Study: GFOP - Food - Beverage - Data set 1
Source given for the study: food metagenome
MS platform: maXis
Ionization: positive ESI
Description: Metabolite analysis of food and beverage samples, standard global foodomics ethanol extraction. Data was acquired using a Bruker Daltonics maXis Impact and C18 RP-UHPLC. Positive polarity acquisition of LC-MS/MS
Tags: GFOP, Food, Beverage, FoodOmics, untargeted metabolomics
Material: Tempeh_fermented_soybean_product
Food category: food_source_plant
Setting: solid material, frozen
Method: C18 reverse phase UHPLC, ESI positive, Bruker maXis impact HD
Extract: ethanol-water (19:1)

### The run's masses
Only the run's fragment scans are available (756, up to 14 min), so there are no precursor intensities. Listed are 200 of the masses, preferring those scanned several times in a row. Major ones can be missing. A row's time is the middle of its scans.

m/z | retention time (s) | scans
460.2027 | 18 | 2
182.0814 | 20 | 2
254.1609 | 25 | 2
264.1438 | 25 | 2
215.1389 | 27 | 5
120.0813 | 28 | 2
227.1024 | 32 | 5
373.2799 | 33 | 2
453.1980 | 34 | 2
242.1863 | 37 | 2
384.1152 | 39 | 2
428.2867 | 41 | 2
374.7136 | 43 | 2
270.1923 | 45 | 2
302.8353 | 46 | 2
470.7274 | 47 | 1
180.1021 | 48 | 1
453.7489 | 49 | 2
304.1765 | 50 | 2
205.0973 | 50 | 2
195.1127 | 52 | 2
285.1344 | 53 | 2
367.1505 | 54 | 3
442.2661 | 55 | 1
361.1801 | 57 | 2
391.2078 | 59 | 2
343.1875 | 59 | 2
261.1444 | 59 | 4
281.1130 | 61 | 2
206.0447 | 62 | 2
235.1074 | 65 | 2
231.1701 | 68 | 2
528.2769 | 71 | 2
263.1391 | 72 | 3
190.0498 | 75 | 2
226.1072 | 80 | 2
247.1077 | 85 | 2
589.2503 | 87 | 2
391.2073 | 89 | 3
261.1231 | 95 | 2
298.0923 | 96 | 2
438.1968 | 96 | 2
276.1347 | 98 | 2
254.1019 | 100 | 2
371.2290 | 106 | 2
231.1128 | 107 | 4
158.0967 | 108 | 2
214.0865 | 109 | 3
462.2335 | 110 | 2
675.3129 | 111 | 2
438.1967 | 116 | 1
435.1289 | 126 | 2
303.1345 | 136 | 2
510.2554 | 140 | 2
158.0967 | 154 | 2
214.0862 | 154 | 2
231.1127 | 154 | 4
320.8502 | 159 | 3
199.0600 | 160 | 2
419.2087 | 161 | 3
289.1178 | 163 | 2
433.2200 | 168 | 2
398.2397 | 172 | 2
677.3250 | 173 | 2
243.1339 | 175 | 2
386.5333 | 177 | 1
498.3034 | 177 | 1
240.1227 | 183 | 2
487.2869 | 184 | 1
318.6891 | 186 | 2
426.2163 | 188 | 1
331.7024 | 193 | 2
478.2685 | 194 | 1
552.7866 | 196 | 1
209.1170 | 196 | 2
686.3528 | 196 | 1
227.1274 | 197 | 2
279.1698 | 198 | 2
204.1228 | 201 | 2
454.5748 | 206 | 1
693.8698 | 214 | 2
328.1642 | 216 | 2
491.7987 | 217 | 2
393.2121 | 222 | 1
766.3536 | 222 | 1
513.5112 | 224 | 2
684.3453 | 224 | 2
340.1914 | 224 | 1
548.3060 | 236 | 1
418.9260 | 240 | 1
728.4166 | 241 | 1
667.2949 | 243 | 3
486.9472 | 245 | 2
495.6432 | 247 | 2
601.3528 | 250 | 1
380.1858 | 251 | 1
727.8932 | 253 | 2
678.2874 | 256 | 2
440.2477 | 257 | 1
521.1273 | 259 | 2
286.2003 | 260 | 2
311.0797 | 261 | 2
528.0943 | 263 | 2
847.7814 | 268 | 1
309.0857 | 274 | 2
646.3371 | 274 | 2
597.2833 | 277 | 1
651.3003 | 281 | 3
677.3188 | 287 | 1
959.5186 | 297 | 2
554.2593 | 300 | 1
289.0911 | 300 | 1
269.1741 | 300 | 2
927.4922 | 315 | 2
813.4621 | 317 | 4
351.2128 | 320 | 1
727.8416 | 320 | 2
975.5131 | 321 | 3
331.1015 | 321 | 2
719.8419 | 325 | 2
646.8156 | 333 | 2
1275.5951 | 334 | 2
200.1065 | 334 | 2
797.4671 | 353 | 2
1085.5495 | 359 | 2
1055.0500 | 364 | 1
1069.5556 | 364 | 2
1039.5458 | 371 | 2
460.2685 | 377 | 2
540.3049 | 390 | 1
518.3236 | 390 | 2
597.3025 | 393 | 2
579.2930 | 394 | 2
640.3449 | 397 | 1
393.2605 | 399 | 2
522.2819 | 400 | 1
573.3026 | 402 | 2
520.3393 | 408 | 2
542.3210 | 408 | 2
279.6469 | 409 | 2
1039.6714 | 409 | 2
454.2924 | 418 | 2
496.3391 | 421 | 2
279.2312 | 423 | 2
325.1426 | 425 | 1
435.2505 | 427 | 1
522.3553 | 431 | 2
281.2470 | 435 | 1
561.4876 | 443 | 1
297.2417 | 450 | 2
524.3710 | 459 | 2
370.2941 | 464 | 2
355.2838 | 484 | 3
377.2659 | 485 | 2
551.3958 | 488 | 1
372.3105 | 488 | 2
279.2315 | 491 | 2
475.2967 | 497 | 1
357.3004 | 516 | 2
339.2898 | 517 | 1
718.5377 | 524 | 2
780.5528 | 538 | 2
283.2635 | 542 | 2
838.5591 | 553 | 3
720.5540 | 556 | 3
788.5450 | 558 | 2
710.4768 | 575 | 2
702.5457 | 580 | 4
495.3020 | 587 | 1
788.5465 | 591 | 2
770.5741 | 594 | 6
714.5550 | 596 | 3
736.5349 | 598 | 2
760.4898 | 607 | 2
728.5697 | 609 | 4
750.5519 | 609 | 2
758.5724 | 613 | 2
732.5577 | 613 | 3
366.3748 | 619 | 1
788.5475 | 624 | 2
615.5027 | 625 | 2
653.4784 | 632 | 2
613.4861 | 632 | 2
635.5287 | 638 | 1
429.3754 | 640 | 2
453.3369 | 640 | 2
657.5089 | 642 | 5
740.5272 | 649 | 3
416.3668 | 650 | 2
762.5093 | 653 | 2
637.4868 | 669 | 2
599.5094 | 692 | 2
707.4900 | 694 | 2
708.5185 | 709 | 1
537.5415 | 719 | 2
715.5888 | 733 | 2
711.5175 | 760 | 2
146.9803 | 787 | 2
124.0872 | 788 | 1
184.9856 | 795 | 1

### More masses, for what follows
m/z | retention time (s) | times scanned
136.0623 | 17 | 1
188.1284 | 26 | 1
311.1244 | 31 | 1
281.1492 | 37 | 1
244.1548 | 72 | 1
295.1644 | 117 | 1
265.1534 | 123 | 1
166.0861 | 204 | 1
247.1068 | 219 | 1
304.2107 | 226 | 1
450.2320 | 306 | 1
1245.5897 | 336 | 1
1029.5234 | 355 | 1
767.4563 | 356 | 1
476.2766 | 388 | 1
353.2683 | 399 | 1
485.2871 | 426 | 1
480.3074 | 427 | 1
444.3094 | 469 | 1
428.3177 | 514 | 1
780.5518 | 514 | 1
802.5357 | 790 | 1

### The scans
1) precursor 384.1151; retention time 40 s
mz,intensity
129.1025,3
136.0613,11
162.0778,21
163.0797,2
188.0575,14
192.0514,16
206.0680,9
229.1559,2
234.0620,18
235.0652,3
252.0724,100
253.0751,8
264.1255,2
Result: S-N6-succinyladenosine, C14H17N5O8, [M+H]+, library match (level 2). SMILES O=C(O)CC(Nc1ncnc2c1ncn2C1OC(CO)C(O)C1O)C(=O)O. Compound class: Purine nucleosides.
Peak assignments:
162.0778 C7H8N5+
188.0575 C8H6N5O+
206.0680 C8H8N5O2+

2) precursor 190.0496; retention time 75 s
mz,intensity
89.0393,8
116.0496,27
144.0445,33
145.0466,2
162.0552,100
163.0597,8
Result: C10H7NO3, seen as [M+H]+. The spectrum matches Kynurenic acid, O=C(O)c1cc(=O)c2ccccc2[nH]1 (MSI level 2). Could also be 1-oxo-1,2-dihydroisoquinoline-3-carboxylic acid (O=C(O)c1cc2ccccc2c(=O)[nH]1). Belongs to Organoheterocyclic compounds / Quinolines and derivatives.
Peak assignments:
89.0393 C7H5+
116.0496 C8H6N+ (loss of C2H2O3)
144.0445 C9H6NO+ (loss of CH2O2)
162.0552 C9H8NO2+ (loss of CO)

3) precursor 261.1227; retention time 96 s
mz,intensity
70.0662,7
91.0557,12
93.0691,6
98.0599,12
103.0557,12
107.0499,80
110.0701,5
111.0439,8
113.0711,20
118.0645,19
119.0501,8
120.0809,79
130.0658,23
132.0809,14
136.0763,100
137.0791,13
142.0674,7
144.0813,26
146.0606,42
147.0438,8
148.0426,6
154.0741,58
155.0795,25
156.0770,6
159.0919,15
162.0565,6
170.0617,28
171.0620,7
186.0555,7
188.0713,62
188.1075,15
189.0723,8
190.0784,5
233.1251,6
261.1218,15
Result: cyclo(tyrosyl-prolyl), O=C1NC(Cc2ccc(O)cc2)C(=O)N2CCCC12 or a close isomer (C14H16N2O3, [M+H]+). Confidence 0.97.
Peak assignments:
70.0662 C4H8N+
93.0691 C7H9+
98.0599 C5H8NO+
107.0499 C7H7O+
111.0439 C6H7O2+
113.0711 C5H9N2O+
118.0645 C8H8N+
119.0501 C8H7O+
120.0809 C8H10N+
130.0658 C9H8N+
132.0809 C9H10N+
136.0763 C8H10NO+
144.0813 C10H10N+
146.0606 C9H8NO+
147.0438 C9H7O2+
154.0741 C7H10N2O2+•
159.0919 C10H11N2+
162.0565 C9H8NO2+ (loss of C5H9NO)
170.0617 C11H8NO+ (loss of C3H9NO2)
186.0555 C11H8NO2+ (loss of C3H9NO)
188.0713 C11H10NO2+ (loss of C3H7NO)
188.1075 C12H14NO+ (loss of C2H3NO2)
261.1218 C14H17N2O3+ (precursor)

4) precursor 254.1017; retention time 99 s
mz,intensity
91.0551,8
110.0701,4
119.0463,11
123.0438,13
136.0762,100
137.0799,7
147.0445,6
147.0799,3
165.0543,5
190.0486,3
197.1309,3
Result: [M+H]+ of C12H15NO5; best candidate, uncertain: N-Lactoyl-tyrosine (N-Lac-Tyr), CC(O)C(=O)NC(Cc1ccc(O)cc1)C(=O)O. Confidence 0.67. Likely class: Carboxylic acids and derivatives.
Peak assignments:
91.0551 C7H7+
123.0438 C7H7O2+
136.0762 C8H10NO+
147.0445 C9H7O2+
165.0543 C9H9O3+ (loss of C3H7NO2)
Structure candidates for C12H15NO5 [M+H]+, most likely first:
N-Lactoyl-tyrosine (N-Lac-Tyr), CC(O)C(=O)NC(Cc1ccc(O)cc1)C(=O)O (0.67)
something else (0.33)

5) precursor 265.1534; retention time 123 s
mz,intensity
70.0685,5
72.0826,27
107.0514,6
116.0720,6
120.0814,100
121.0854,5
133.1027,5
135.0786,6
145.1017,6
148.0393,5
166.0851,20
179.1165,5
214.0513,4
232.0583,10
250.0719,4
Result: [M+H]+ of C14H20N2O3; a weak lead is Phenylalanylvaline, CC(C)C(NC(=O)C(N)Cc1ccccc1)C(=O)O or something close to it. Confidence 0.69. Likely class: Carboxylic acids and derivatives. A better scan would help confirm this.
Peak assignments:
116.0720 C5H10NO2+
120.0814 C8H10N+
133.1027 C10H13+
145.1017 C11H13+
148.0393 C8H6NO2+

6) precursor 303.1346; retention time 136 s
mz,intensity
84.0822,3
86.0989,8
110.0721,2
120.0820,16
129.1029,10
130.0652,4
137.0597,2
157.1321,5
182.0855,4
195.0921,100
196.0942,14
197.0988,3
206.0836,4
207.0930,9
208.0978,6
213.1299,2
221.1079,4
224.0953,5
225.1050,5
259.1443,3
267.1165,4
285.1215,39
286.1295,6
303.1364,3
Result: [M+H]+ of C16H18N2O4; best candidate, uncertain: Aspergillspin B, OCC(O)C(O)CC(O)c1nccc2c1[nH]c1ccccc12. Confidence 0.61. Likely class: Harmala alkaloids.
Peak assignments:
120.0820 C8H10N+
129.1029 C6H13N2O+
130.0652 C9H8N+
195.0921 C13H11N2+
207.0930 C14H11N2+
208.0978 C11H14NO3+ (loss of C5H5NO)
303.1364 C16H19N2O4+ (precursor)
Structure candidates for C16H18N2O4 [M+H]+, most likely first:
Aspergillspin B, OCC(O)C(O)CC(O)c1nccc2c1[nH]c1ccccc12 (0.61)
something else (0.39)

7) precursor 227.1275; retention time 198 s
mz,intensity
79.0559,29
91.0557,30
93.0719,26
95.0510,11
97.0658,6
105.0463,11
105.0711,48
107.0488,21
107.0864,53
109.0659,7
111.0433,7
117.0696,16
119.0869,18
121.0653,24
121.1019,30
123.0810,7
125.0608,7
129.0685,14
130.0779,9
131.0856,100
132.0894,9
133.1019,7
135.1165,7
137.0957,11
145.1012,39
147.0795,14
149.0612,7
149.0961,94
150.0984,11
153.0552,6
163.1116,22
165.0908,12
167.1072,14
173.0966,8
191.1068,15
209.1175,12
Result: [M+H]+ of 12-hydroxyjasmonic acid (C12H18O4); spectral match. OCCC=CCC1C(=O)CCC1CC(=O)O.
Peak assignments:
97.0658 C6H9O+
105.0711 C8H9+
107.0488 C7H7O+
107.0864 C8H11+
109.0659 C7H9O+
111.0433 C6H7O2+
117.0696 C9H9+
119.0869 C9H11+
121.0653 C8H9O+
121.1019 C9H13+
123.0810 C8H11O+
125.0608 C7H9O2+
131.0856 C10H11+
135.1165 C10H15+ (loss of C2H4O4)
137.0957 C9H13O+ (loss of C3H6O3)
145.1012 C11H13+
149.0612 C9H9O2+
149.0961 C10H13O+ (loss of C2H6O3)
153.0552 C8H9O3+ (loss of C4H10O)
163.1116 C11H15O+ (loss of CH2O2 + H2O)
165.0908 C10H13O2+ (loss of C2H6O2)
167.1072 C10H15O2+ (loss of C2H4O2)
173.0966 C12H13O+ (loss of 3 H2O)
191.1068 C12H15O2+ (loss of 2 H2O)
209.1175 C12H17O3+ (loss of H2O)

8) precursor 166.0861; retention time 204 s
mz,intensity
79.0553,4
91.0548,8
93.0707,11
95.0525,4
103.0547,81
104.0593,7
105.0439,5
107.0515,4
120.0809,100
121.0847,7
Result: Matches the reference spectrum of Phenylalanine. Formula C9H11NO2, ion [M+H]+, structure NC(Cc1ccccc1)C(=O)O.
Peak assignments:
79.0553 C6H7+ (loss of C3H5NO2)
91.0548 C7H7+ benzyl/tropylium
93.0707 C7H9+ (loss of C2H3NO2)
103.0547 C8H7+ (loss of CH5NO2)
120.0809 C8H10N+ phenylalanine immonium

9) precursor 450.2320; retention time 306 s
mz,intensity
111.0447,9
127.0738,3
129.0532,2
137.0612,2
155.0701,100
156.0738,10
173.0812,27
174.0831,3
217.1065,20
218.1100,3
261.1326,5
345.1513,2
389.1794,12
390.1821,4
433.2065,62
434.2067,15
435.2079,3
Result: [M+NH4]+ of C20H32O10, probably 1,4,7,14,17,20-hexaoxacyclohexacosane-8,13,21,26-tetrone, O=C1CCCCC(=O)OCCOCCOC(=O)CCCCC(=O)OCCOCCO1. Confidence 0.74. Likely class: Carboxylic acids and derivatives.
Peak assignments:
111.0447 C6H7O2+
155.0701 C8H11O3+
173.0812 C8H13O4+
217.1065 C10H17O5+
261.1326 C12H21O6+
389.1794 C18H29O9+ (loss of C2H7NO)
433.2065 C20H33O10+ (loss of NH3)
Structure candidates for C20H32O10 [M+NH4]+, most likely first:
1,4,7,14,17,20-hexaoxacyclohexacosane-8,13,21,26-tetrone, O=C1CCCCC(=O)OCCOCCOC(=O)CCCCC(=O)OCCOCCO1 (0.74)
something else (0.26)

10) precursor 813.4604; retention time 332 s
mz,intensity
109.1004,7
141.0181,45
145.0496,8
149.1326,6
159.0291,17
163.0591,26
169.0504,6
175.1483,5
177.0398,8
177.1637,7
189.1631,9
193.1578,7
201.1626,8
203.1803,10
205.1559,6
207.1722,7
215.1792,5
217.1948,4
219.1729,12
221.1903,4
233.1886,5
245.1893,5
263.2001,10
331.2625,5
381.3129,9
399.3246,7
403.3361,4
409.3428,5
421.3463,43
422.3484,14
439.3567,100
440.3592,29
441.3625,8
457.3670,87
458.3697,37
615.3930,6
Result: [M+H]+ of C42H68O15; a weak lead is Kudzusaponin SA1, CC1(C)CC2C3=CCC4C5(C)CCC(OC6OC(C(=O)O)C(O)C(O)C6OC6OC(CO)C(O)C(O)C6O)C(C)(CO)C5CCC4(C)C3(C)CCC2(C)C(O)C1O or something close to it. Confidence 0.52.
Peak assignments:
141.0181 C6H5O4+
145.0496 C6H9O4+
149.1326 C11H17+
159.0291 C6H7O5+
169.0504 C8H9O4+
175.1483 C13H19+
177.0398 C6H9O6+
177.1637 C13H21+
189.1631 C14H21+
203.1803 C15H23+
215.1792 C16H23+
217.1948 C16H25+
221.1903 C15H25O+
245.1893 C17H25O+
263.2001 C17H27O2+
331.2625 C22H35O2+
399.3246 C27H43O2+
403.3361 C30H43+
421.3463 C30H45O+
439.3567 C30H47O2+
457.3670 C30H49O3+
Structure candidates for C42H68O15 [M+H]+, most likely first:
Kudzusaponin SA1, CC1(C)CC2C3=CCC4C5(C)CCC(OC6OC(C(=O)O)C(O)C(O)C6OC6OC(CO)C(O)C(O)C6O)C(C)(CO)C5CCC4(C)C3(C)CCC2(C)C(O)C1O (0.35)
CC1(CO)CCC2(CO)C(O)CC3(C)C(=CCC4C5(C)CCC(OC6OC(C(=O)O)C(O)C(OC7OC(CO)C(O)C(O)C7O)C6O)C(C)(C)C5CCC43C)C2C1 (0.04)
CC1(CO)CC(O)C2(C)CCC3(C)C(=CCC4C5(C)CCC(OC6OC(C(=O)O)C(O)C(O)C6OC6OC(CO)C(O)C(O)C6O)C(C)(CO)C5CCC43C)C2C1 (0.04)
something else (0.57)

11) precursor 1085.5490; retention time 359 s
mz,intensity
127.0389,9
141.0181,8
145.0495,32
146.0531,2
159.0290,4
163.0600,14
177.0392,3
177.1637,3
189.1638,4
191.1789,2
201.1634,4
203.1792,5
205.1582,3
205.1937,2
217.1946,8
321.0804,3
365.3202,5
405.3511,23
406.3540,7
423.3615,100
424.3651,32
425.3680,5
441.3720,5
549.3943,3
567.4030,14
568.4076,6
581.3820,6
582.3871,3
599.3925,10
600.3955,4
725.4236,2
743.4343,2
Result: Likely CC1=C(O)C(=O)CC(OC2CC(C)(C)CC3C4=CCC5C6(C)CCC(OC7OC(C(=O)O)C(O)C(O)C7OC7OC(CO)C(O)C(O)C7OC7OC(CO)C(O)C(O)C7O)C(C)(CO)C6CCC5(C)C4(C)CCC23C)O1 or a close isomer (C54H84O22, [M+H]+). Confidence 0.70. Likely class: Prenol lipids.
Peak assignments:
127.0389 C6H7O3+
141.0181 C6H5O4+
145.0495 C6H9O4+
159.0290 C6H7O5+
163.0600 C6H11O5+
203.1792 C15H23+
217.1946 C16H25+
365.3202 C27H41+
405.3511 C30H45+
423.3615 C30H47O+
441.3720 C30H49O2+
599.3925 C36H55O7+

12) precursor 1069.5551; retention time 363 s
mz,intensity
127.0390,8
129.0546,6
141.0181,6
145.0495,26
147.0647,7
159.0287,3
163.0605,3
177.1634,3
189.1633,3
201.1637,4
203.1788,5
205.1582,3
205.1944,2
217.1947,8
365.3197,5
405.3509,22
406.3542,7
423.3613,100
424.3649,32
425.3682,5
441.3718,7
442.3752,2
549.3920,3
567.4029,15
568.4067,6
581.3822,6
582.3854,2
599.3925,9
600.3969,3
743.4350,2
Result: Likely Soyasaponin bg, CC1=C(O)C(=O)CC(OC2CC(C)(C)CC3C4=CCC5C6(C)CCC(OC7OC(C(=O)O)C(O)C(O)C7OC7OC(CO)C(O)C(O)C7OC7OC(C)C(O)C(O)C7O)C(C)(CO)C6CCC5(C)C4(C)CCC23C)O1 or a close isomer (C54H84O21, [M+H]+). Confidence 0.72.
Peak assignments:
127.0390 C6H7O3+
129.0546 C6H9O3+
141.0181 C6H5O4+
145.0495 C6H9O4+
147.0647 C6H11O4+
203.1788 C15H23+
217.1947 C16H25+
365.3197 C27H41+
405.3509 C30H45+
423.3613 C30H47O+
441.3718 C30H49O2+
599.3925 C36H55O7+

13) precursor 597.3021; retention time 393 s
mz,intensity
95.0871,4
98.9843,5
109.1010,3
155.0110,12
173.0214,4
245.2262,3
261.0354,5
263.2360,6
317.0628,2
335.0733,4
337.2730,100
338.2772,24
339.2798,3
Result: Tentatively the lipid LPI 18:2 (C27H49O12P, [M+H]+). Confidence 0.67.
Peak assignments:
98.9843 H4O4P+
155.0110 C3H8O5P+
173.0214 C3H10O6P+
263.2360 C18H31O+
335.0733 C9H20O11P+
337.2730 C21H37O3+

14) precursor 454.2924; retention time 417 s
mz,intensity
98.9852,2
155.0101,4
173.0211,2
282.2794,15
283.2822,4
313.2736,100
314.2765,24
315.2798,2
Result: lysophosphatidylethanolamine; LPE 16:0; C21H44NO7P; [M+H]+.
Peak assignments:
282.2794 C18H36NO+
313.2736 C19H37O3+

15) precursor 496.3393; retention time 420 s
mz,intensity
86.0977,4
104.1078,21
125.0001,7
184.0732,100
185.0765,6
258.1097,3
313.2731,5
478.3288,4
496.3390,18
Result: lysophosphatidylcholine; LPC 16:0; C24H50NO7P; [M+H]+. Branching and the place of the chain on the backbone are not determined.
Peak assignments:
104.1078 C5H14NO+
125.0001 C2H6O4P+
184.0732 C5H15NO4P+
313.2731 C19H37O3+
496.3390 C24H51NO7P+ (precursor)

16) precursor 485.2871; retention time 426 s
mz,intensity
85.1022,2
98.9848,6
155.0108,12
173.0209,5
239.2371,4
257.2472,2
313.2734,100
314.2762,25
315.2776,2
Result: Lipid LPG 16:0 (C22H45O9P, [M+H]+), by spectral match. Compound class: lysophosphatidylglycerol.
Peak assignments:
155.0108 C3H8O5P+
173.0209 C3H10O6P+
239.2371 C16H31O+
257.2472 C16H33O2+
313.2734 C19H37O3+

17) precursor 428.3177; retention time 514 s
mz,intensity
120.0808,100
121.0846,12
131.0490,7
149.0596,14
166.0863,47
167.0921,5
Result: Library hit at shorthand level: FA 18:2 amide of phenylalanine | C27H41NO3 | [M+H]+. Double-bond position and branching are not determined.
Peak assignments:
120.0808 C8H10N+
131.0490 C9H7O+
149.0596 C9H9O2+
166.0863 C9H12NO2+

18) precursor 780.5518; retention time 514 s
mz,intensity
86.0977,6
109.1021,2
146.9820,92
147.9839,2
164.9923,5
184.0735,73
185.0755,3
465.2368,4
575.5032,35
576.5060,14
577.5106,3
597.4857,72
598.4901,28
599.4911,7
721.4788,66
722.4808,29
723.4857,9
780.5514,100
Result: Tentatively the lipid PC 34:2 (C42H80NO8P, [M+Na]+). Confidence 0.61.
Peak assignments:
86.0977 C5H12N+
146.9820 C2H5NaO4P+
164.9923 C2H7NaO5P+
465.2368 C23H39NaO6P+
721.4788 C39H71NaO8P+ (loss of C3H9N)
780.5514 C42H80NNaO8P+ (precursor)

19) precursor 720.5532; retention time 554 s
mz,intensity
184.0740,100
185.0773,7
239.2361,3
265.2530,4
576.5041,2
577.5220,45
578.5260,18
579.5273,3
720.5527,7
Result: [M+H]+ of PC 31:0, C39H78NO8P (rule-based lipid annotation).
Peak assignments:
184.0740 C5H15NO4P+
577.5220 C37H69O4+
720.5527 C39H79NO8P+ (precursor)

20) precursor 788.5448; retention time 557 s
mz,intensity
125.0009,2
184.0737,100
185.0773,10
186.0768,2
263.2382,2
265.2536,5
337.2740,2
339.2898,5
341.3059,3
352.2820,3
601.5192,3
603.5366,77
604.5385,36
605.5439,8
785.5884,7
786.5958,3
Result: PS 36:2, C42H78NO10P, [M+H]+; phosphatidylserine by its class-specific fragments. Sum composition; the individual chains are not resolved.
Peak assignments:
265.2536 C18H33O+
339.2898 C21H39O3+
603.5366 C39H71O4+

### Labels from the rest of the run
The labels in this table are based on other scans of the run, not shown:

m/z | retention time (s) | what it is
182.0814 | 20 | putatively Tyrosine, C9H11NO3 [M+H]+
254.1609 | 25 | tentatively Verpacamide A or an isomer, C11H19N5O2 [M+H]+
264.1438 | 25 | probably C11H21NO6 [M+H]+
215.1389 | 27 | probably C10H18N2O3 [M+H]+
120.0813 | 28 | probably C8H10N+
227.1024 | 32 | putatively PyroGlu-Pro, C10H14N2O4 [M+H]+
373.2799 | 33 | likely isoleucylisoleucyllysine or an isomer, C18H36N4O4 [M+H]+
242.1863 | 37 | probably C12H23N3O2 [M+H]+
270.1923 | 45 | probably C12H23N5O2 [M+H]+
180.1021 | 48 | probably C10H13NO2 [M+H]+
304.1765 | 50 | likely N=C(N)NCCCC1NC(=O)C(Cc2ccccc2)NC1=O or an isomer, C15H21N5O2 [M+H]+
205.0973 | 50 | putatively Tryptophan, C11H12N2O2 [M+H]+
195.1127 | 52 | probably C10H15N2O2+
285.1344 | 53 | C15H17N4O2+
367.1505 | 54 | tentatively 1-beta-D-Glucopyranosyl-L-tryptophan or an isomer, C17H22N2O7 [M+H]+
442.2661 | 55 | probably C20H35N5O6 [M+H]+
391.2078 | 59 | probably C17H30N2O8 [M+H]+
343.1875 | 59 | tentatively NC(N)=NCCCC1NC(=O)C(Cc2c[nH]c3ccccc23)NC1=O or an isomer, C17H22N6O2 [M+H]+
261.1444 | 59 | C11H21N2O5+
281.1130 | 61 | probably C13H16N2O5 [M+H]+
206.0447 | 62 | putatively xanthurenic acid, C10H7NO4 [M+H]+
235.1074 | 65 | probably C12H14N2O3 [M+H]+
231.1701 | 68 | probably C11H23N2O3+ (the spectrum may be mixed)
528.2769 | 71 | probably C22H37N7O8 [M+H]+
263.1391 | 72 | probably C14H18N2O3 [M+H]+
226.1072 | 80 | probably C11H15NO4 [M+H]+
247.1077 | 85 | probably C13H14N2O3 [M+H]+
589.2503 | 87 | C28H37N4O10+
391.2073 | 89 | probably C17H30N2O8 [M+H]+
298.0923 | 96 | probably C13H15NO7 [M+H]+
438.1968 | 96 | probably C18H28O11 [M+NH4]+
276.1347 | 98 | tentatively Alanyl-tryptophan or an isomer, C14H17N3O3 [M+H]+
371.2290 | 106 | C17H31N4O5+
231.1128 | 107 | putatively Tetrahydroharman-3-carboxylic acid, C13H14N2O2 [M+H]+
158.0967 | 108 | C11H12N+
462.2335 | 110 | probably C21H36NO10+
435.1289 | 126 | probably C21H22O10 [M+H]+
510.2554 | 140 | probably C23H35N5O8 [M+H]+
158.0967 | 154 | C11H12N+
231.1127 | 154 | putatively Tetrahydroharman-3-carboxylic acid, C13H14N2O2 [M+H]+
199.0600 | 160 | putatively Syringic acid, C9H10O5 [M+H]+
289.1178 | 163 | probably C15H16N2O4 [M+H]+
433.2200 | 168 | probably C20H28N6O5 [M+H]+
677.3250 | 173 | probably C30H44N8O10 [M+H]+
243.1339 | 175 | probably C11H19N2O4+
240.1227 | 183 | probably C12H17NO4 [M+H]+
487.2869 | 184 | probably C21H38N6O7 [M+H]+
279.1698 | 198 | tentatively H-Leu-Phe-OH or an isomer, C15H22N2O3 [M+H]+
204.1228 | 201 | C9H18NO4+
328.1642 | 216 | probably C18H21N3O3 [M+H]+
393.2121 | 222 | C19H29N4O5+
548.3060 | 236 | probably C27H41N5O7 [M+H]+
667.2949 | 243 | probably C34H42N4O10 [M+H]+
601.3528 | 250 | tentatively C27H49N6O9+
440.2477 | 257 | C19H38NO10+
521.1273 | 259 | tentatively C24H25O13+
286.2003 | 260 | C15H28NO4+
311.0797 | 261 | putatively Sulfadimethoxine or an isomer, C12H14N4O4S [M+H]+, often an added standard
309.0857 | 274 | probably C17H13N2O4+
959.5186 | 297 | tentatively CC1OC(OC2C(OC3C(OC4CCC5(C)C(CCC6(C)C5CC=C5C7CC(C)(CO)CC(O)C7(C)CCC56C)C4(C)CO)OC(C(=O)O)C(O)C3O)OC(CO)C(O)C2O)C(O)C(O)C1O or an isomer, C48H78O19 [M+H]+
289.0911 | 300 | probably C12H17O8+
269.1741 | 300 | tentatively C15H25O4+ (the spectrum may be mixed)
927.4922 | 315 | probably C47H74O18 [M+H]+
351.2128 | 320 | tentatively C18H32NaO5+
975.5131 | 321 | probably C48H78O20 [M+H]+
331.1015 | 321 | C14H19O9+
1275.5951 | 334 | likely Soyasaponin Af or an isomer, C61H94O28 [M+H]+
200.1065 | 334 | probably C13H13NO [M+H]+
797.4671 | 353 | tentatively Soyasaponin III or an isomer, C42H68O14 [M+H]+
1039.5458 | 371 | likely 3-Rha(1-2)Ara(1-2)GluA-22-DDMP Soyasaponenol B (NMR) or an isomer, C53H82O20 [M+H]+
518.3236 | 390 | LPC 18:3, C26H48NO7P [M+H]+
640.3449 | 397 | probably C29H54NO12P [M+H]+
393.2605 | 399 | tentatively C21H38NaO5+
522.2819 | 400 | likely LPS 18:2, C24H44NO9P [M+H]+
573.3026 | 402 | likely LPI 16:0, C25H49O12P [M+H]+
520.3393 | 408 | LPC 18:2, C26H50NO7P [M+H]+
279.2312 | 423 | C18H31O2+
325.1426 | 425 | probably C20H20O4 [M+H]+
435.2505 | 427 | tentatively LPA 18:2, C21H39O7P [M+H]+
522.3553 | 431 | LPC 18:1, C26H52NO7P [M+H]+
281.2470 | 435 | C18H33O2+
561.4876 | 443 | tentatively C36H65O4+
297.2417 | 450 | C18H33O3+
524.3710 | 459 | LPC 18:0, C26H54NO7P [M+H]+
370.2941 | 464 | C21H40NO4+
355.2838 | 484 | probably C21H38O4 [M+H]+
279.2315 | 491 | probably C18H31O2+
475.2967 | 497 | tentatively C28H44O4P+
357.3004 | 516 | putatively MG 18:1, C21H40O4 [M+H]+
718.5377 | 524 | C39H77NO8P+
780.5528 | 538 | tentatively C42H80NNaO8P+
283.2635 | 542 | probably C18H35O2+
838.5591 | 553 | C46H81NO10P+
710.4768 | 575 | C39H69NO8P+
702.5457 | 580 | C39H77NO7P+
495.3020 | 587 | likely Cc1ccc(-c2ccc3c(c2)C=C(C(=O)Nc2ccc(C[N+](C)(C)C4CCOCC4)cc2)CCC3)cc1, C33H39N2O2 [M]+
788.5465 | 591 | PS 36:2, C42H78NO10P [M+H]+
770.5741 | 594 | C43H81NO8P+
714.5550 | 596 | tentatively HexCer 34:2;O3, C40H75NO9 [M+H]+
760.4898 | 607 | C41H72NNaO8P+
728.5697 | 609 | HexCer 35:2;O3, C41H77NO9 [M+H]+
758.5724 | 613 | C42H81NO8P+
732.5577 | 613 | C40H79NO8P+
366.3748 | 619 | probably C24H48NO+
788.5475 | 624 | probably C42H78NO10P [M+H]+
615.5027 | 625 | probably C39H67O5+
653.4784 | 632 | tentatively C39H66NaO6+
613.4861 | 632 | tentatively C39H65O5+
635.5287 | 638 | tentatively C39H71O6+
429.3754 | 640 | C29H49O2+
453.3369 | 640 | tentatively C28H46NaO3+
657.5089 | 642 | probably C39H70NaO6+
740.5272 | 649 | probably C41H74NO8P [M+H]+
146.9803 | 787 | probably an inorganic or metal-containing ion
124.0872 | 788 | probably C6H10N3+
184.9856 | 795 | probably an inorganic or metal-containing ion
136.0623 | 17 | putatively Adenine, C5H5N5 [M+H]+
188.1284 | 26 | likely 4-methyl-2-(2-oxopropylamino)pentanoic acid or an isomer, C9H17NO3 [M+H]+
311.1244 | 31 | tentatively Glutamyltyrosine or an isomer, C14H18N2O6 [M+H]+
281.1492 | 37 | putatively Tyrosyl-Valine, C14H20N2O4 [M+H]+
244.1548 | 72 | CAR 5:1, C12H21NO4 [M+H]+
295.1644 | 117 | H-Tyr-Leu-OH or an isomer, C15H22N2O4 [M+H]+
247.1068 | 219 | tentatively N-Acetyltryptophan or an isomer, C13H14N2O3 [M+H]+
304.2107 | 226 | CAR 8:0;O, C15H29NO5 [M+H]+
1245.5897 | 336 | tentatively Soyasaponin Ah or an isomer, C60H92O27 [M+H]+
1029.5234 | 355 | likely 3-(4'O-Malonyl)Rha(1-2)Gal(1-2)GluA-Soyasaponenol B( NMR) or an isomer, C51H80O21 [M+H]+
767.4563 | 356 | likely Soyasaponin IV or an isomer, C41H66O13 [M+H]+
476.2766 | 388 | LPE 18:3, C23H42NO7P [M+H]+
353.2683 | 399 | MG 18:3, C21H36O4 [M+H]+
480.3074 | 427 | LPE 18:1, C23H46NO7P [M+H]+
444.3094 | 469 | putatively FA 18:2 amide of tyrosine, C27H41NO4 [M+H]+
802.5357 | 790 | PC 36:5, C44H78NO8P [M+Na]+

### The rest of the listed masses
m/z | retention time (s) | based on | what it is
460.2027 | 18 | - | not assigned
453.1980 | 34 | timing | probably [2M+H]+ of the molecule that gives 227.1024 (putatively PyroGlu-Pro)
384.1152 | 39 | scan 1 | putatively S-N6-succinyladenosine, C14H17N5O8 [M+H]+
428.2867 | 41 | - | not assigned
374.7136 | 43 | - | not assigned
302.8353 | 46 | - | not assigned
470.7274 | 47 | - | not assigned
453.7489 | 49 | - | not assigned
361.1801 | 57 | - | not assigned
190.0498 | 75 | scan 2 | putatively Kynurenic acid or an isomer, C10H7NO3 [M+H]+
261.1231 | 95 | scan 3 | cyclo(tyrosyl-prolyl) or an isomer, C14H16N2O3 [M+H]+
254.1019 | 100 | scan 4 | tentatively N-Lactoyl-tyrosine (N-Lac-Tyr), C12H15NO5 [M+H]+
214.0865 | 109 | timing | probably [M+H-NH3]+ of the molecule that gives 231.1128 (putatively Tetrahydroharman-3-carboxylic acid)
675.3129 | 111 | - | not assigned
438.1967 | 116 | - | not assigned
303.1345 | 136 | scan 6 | tentatively Aspergillspin B, C16H18N2O4 [M+H]+
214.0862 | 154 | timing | probably [M+H-NH3]+ of the molecule that gives 231.1127 (putatively Tetrahydroharman-3-carboxylic acid)
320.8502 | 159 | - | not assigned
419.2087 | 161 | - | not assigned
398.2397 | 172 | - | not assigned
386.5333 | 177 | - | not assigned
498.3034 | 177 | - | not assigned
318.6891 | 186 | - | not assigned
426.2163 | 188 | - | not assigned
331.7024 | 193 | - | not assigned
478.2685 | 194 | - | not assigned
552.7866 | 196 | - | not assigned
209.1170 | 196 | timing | probably [M+H-H2O]+ of the molecule that gives 227.1274 (putatively 12-hydroxyjasmonic acid)
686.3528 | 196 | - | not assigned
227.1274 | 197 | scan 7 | putatively 12-hydroxyjasmonic acid, C12H18O4 [M+H]+
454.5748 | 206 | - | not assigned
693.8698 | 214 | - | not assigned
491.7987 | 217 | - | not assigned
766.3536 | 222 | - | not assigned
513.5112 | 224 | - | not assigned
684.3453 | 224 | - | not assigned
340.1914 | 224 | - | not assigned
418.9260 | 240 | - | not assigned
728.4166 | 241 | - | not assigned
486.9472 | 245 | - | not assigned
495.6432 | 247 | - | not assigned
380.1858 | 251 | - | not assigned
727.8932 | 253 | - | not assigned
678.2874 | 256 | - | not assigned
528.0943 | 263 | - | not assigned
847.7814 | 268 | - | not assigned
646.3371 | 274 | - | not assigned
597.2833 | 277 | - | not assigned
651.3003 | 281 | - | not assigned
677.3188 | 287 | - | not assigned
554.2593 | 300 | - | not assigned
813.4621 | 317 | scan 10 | tentatively Kudzusaponin SA1 or an isomer, C42H68O15 [M+H]+
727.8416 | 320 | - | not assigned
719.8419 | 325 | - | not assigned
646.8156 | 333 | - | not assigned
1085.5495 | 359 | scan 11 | likely CC1=C(O)C(=O)CC(OC2CC(C)(C)CC3C4=CCC5C6(C)CCC(OC7OC(C(=O)O)C(O)C(O)C7OC7OC(CO)C(O)C(O)C7OC7OC(CO)C(O)C(O)C7O)C(C)(CO)C6CCC5(C)C4(C)CCC23C)O1 or an isomer, C54H84O22 [M+H]+
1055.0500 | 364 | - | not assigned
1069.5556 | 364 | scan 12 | likely Soyasaponin bg or an isomer, C54H84O21 [M+H]+
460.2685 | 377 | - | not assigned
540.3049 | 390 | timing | probably [M+Na]+ of the molecule that gives 518.3236 (LPC 18:3)
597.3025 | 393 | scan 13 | tentatively LPI 18:2, C27H49O12P [M+H]+
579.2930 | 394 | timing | probably [M+H-H2O]+ of the molecule that gives 597.3025 (tentatively LPI 18:2)
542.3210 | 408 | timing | probably [M+Na]+ of the molecule that gives 520.3393 (LPC 18:2)
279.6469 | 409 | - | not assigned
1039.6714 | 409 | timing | probably [2M+H]+ of the molecule that gives 520.3393 (LPC 18:2)
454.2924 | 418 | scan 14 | LPE 16:0, C21H44NO7P [M+H]+
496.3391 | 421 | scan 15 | LPC 16:0, C24H50NO7P [M+H]+
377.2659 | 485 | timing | probably [M+Na]+ of the molecule that gives 355.2838 (C21H38O4)
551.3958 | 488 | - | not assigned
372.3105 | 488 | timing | probably [M+NH4]+ of the molecule that gives 355.2838 (C21H38O4)
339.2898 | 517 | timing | probably [M+H-H2O]+ of the molecule that gives 357.3004 (putatively MG 18:1)
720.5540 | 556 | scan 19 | PC 31:0, C39H78NO8P [M+H]+
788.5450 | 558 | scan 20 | PS 36:2, C42H78NO10P [M+H]+
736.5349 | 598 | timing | probably [M+Na]+ of the molecule that gives 714.5550 (tentatively HexCer 34:2;O3)
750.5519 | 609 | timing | probably [M+Na]+ of the molecule that gives 728.5697 (HexCer 35:2;O3)
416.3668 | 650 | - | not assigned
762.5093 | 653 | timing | probably [M+Na]+ of the molecule that gives 740.5272 (C41H74NO8P)
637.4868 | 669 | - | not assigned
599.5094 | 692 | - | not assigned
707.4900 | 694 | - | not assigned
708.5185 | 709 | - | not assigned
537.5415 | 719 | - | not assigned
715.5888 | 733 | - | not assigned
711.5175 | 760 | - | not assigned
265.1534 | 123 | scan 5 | tentatively Phenylalanylvaline or an isomer, C14H20N2O3 [M+H]+
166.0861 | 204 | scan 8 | putatively Phenylalanine, C9H11NO2 [M+H]+
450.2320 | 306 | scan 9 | likely 1,4,7,14,17,20-hexaoxacyclohexacosane-8,13,21,26-tetrone, C20H32O10 [M+NH4]+, usually a lab contaminant
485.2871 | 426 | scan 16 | putatively LPG 16:0, C22H45O9P [M+H]+
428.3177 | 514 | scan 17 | putatively FA 18:2 amide of phenylalanine, C27H41NO3 [M+H]+
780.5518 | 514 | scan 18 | tentatively PC 34:2, C42H80NO8P [M+Na]+

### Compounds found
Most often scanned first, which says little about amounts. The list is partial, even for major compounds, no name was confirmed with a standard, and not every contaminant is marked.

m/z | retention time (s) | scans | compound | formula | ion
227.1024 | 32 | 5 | putatively PyroGlu-Pro | C10H14N2O4 | [M+H]+
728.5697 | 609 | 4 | HexCer 35:2;O3 | C41H77NO9 | [M+H]+
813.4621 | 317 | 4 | tentatively Kudzusaponin SA1 or an isomer | C42H68O15 | [M+H]+
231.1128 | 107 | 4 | putatively Tetrahydroharman-3-carboxylic acid | C13H14N2O2 | [M+H]+
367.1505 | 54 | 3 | tentatively 1-beta-D-Glucopyranosyl-L-tryptophan or an isomer | C17H22N2O7 | [M+H]+
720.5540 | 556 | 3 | PC 31:0 | C39H78NO8P | [M+H]+
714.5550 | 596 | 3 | tentatively HexCer 34:2;O3 | C40H75NO9 | [M+H]+
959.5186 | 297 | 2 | tentatively CC1OC(OC2C(OC3C(OC4CCC5(C)C(CCC6(C)C5CC=C5C7CC(C)(CO)CC(O)C7(C)CCC56C)C4(C)CO)OC(C(=O)O)C(O)C3O)OC(CO)C(O)C2O)C(O)C(O)C1O or an isomer | C48H78O19 | [M+H]+
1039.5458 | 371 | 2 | likely 3-Rha(1-2)Ara(1-2)GluA-22-DDMP Soyasaponenol B (NMR) or an isomer | C53H82O20 | [M+H]+
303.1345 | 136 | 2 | tentatively Aspergillspin B | C16H18N2O4 | [M+H]+
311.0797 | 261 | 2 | putatively Sulfadimethoxine or an isomer, often an added standard | C12H14N4O4S | [M+H]+
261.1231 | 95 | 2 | cyclo(tyrosyl-prolyl) or an isomer | C14H16N2O3 | [M+H]+
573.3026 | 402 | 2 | likely LPI 16:0 | C25H49O12P | [M+H]+
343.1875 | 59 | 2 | tentatively NC(N)=NCCCC1NC(=O)C(Cc2c[nH]c3ccccc23)NC1=O or an isomer | C17H22N6O2 | [M+H]+
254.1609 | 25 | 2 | tentatively Verpacamide A or an isomer | C11H19N5O2 | [M+H]+
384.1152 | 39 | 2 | putatively S-N6-succinyladenosine | C14H17N5O8 | [M+H]+
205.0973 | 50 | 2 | putatively Tryptophan | C11H12N2O2 | [M+H]+
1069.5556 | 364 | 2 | likely Soyasaponin bg or an isomer | C54H84O21 | [M+H]+
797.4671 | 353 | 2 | tentatively Soyasaponin III or an isomer | C42H68O14 | [M+H]+
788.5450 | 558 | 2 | PS 36:2 | C42H78NO10P | [M+H]+
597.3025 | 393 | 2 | tentatively LPI 18:2 | C27H49O12P | [M+H]+
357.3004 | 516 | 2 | putatively MG 18:1 | C21H40O4 | [M+H]+
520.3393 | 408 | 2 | LPC 18:2 | C26H50NO7P | [M+H]+
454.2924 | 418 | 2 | LPE 16:0 | C21H44NO7P | [M+H]+
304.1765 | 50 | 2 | likely N=C(N)NCCCC1NC(=O)C(Cc2ccccc2)NC1=O or an isomer | C15H21N5O2 | [M+H]+
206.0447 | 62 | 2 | putatively xanthurenic acid | C10H7NO4 | [M+H]+
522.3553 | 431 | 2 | LPC 18:1 | C26H52NO7P | [M+H]+
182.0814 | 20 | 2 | putatively Tyrosine | C9H11NO3 | [M+H]+
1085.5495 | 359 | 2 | likely CC1=C(O)C(=O)CC(OC2CC(C)(C)CC3C4=CCC5C6(C)CCC(OC7OC(C(=O)O)C(O)C(O)C7OC7OC(CO)C(O)C(O)C7OC7OC(CO)C(O)C(O)C7O)C(C)(CO)C6CCC5(C)C4(C)CCC23C)O1 or an isomer | C54H84O22 | [M+H]+
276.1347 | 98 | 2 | tentatively Alanyl-tryptophan or an isomer | C14H17N3O3 | [M+H]+
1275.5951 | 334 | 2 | likely Soyasaponin Af or an isomer | C61H94O28 | [M+H]+
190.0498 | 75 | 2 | putatively Kynurenic acid or an isomer | C10H7NO3 | [M+H]+
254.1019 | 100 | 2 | tentatively N-Lactoyl-tyrosine (N-Lac-Tyr) | C12H15NO5 | [M+H]+
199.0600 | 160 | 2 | putatively Syringic acid | C9H10O5 | [M+H]+
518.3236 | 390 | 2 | LPC 18:3 | C26H48NO7P | [M+H]+
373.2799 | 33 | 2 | likely isoleucylisoleucyllysine or an isomer | C18H36N4O4 | [M+H]+
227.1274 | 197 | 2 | putatively 12-hydroxyjasmonic acid | C12H18O4 | [M+H]+
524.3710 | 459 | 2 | LPC 18:0 | C26H54NO7P | [M+H]+
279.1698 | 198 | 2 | tentatively H-Leu-Phe-OH or an isomer | C15H22N2O3 | [M+H]+
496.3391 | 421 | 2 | LPC 16:0 | C24H50NO7P | [M+H]+
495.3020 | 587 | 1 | likely Cc1ccc(-c2ccc3c(c2)C=C(C(=O)Nc2ccc(C[N+](C)(C)C4CCOCC4)cc2)CCC3)cc1 | C33H39N2O2 | [M]+
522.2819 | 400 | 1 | likely LPS 18:2 | C24H44NO9P | [M+H]+
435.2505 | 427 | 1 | tentatively LPA 18:2 | C21H39O7P | [M+H]+
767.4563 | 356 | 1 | likely Soyasaponin IV or an isomer | C41H66O13 | [M+H]+
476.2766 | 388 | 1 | LPE 18:3 | C23H42NO7P | [M+H]+
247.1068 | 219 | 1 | tentatively N-Acetyltryptophan or an isomer | C13H14N2O3 | [M+H]+
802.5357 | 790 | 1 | PC 36:5 | C44H78NO8P | [M+Na]+
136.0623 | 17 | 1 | putatively Adenine | C5H5N5 | [M+H]+
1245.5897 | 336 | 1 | tentatively Soyasaponin Ah or an isomer | C60H92O27 | [M+H]+
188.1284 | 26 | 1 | likely 4-methyl-2-(2-oxopropylamino)pentanoic acid or an isomer | C9H17NO3 | [M+H]+
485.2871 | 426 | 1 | putatively LPG 16:0 | C22H45O9P | [M+H]+
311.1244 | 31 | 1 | tentatively Glutamyltyrosine or an isomer | C14H18N2O6 | [M+H]+
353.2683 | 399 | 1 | MG 18:3 | C21H36O4 | [M+H]+
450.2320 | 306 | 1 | likely 1,4,7,14,17,20-hexaoxacyclohexacosane-8,13,21,26-tetrone, usually a lab contaminant | C20H32O10 | [M+NH4]+
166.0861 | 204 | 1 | putatively Phenylalanine | C9H11NO2 | [M+H]+
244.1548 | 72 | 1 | CAR 5:1 | C12H21NO4 | [M+H]+
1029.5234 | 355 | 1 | likely 3-(4'O-Malonyl)Rha(1-2)Gal(1-2)GluA-Soyasaponenol B( NMR) or an isomer | C51H80O21 | [M+H]+
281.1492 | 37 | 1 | putatively Tyrosyl-Valine | C14H20N2O4 | [M+H]+
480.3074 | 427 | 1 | LPE 18:1 | C23H46NO7P | [M+H]+
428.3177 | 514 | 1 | putatively FA 18:2 amide of phenylalanine | C27H41NO3 | [M+H]+
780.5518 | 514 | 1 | tentatively PC 34:2 | C42H80NO8P | [M+Na]+
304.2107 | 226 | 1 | CAR 8:0;O | C15H29NO5 | [M+H]+
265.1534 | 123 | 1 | tentatively Phenylalanylvaline or an isomer | C14H20N2O3 | [M+H]+
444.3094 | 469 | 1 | putatively FA 18:2 amide of tyrosine | C27H41NO4 | [M+H]+
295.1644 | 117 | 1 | H-Tyr-Leu-OH or an isomer | C15H22N2O4 | [M+H]+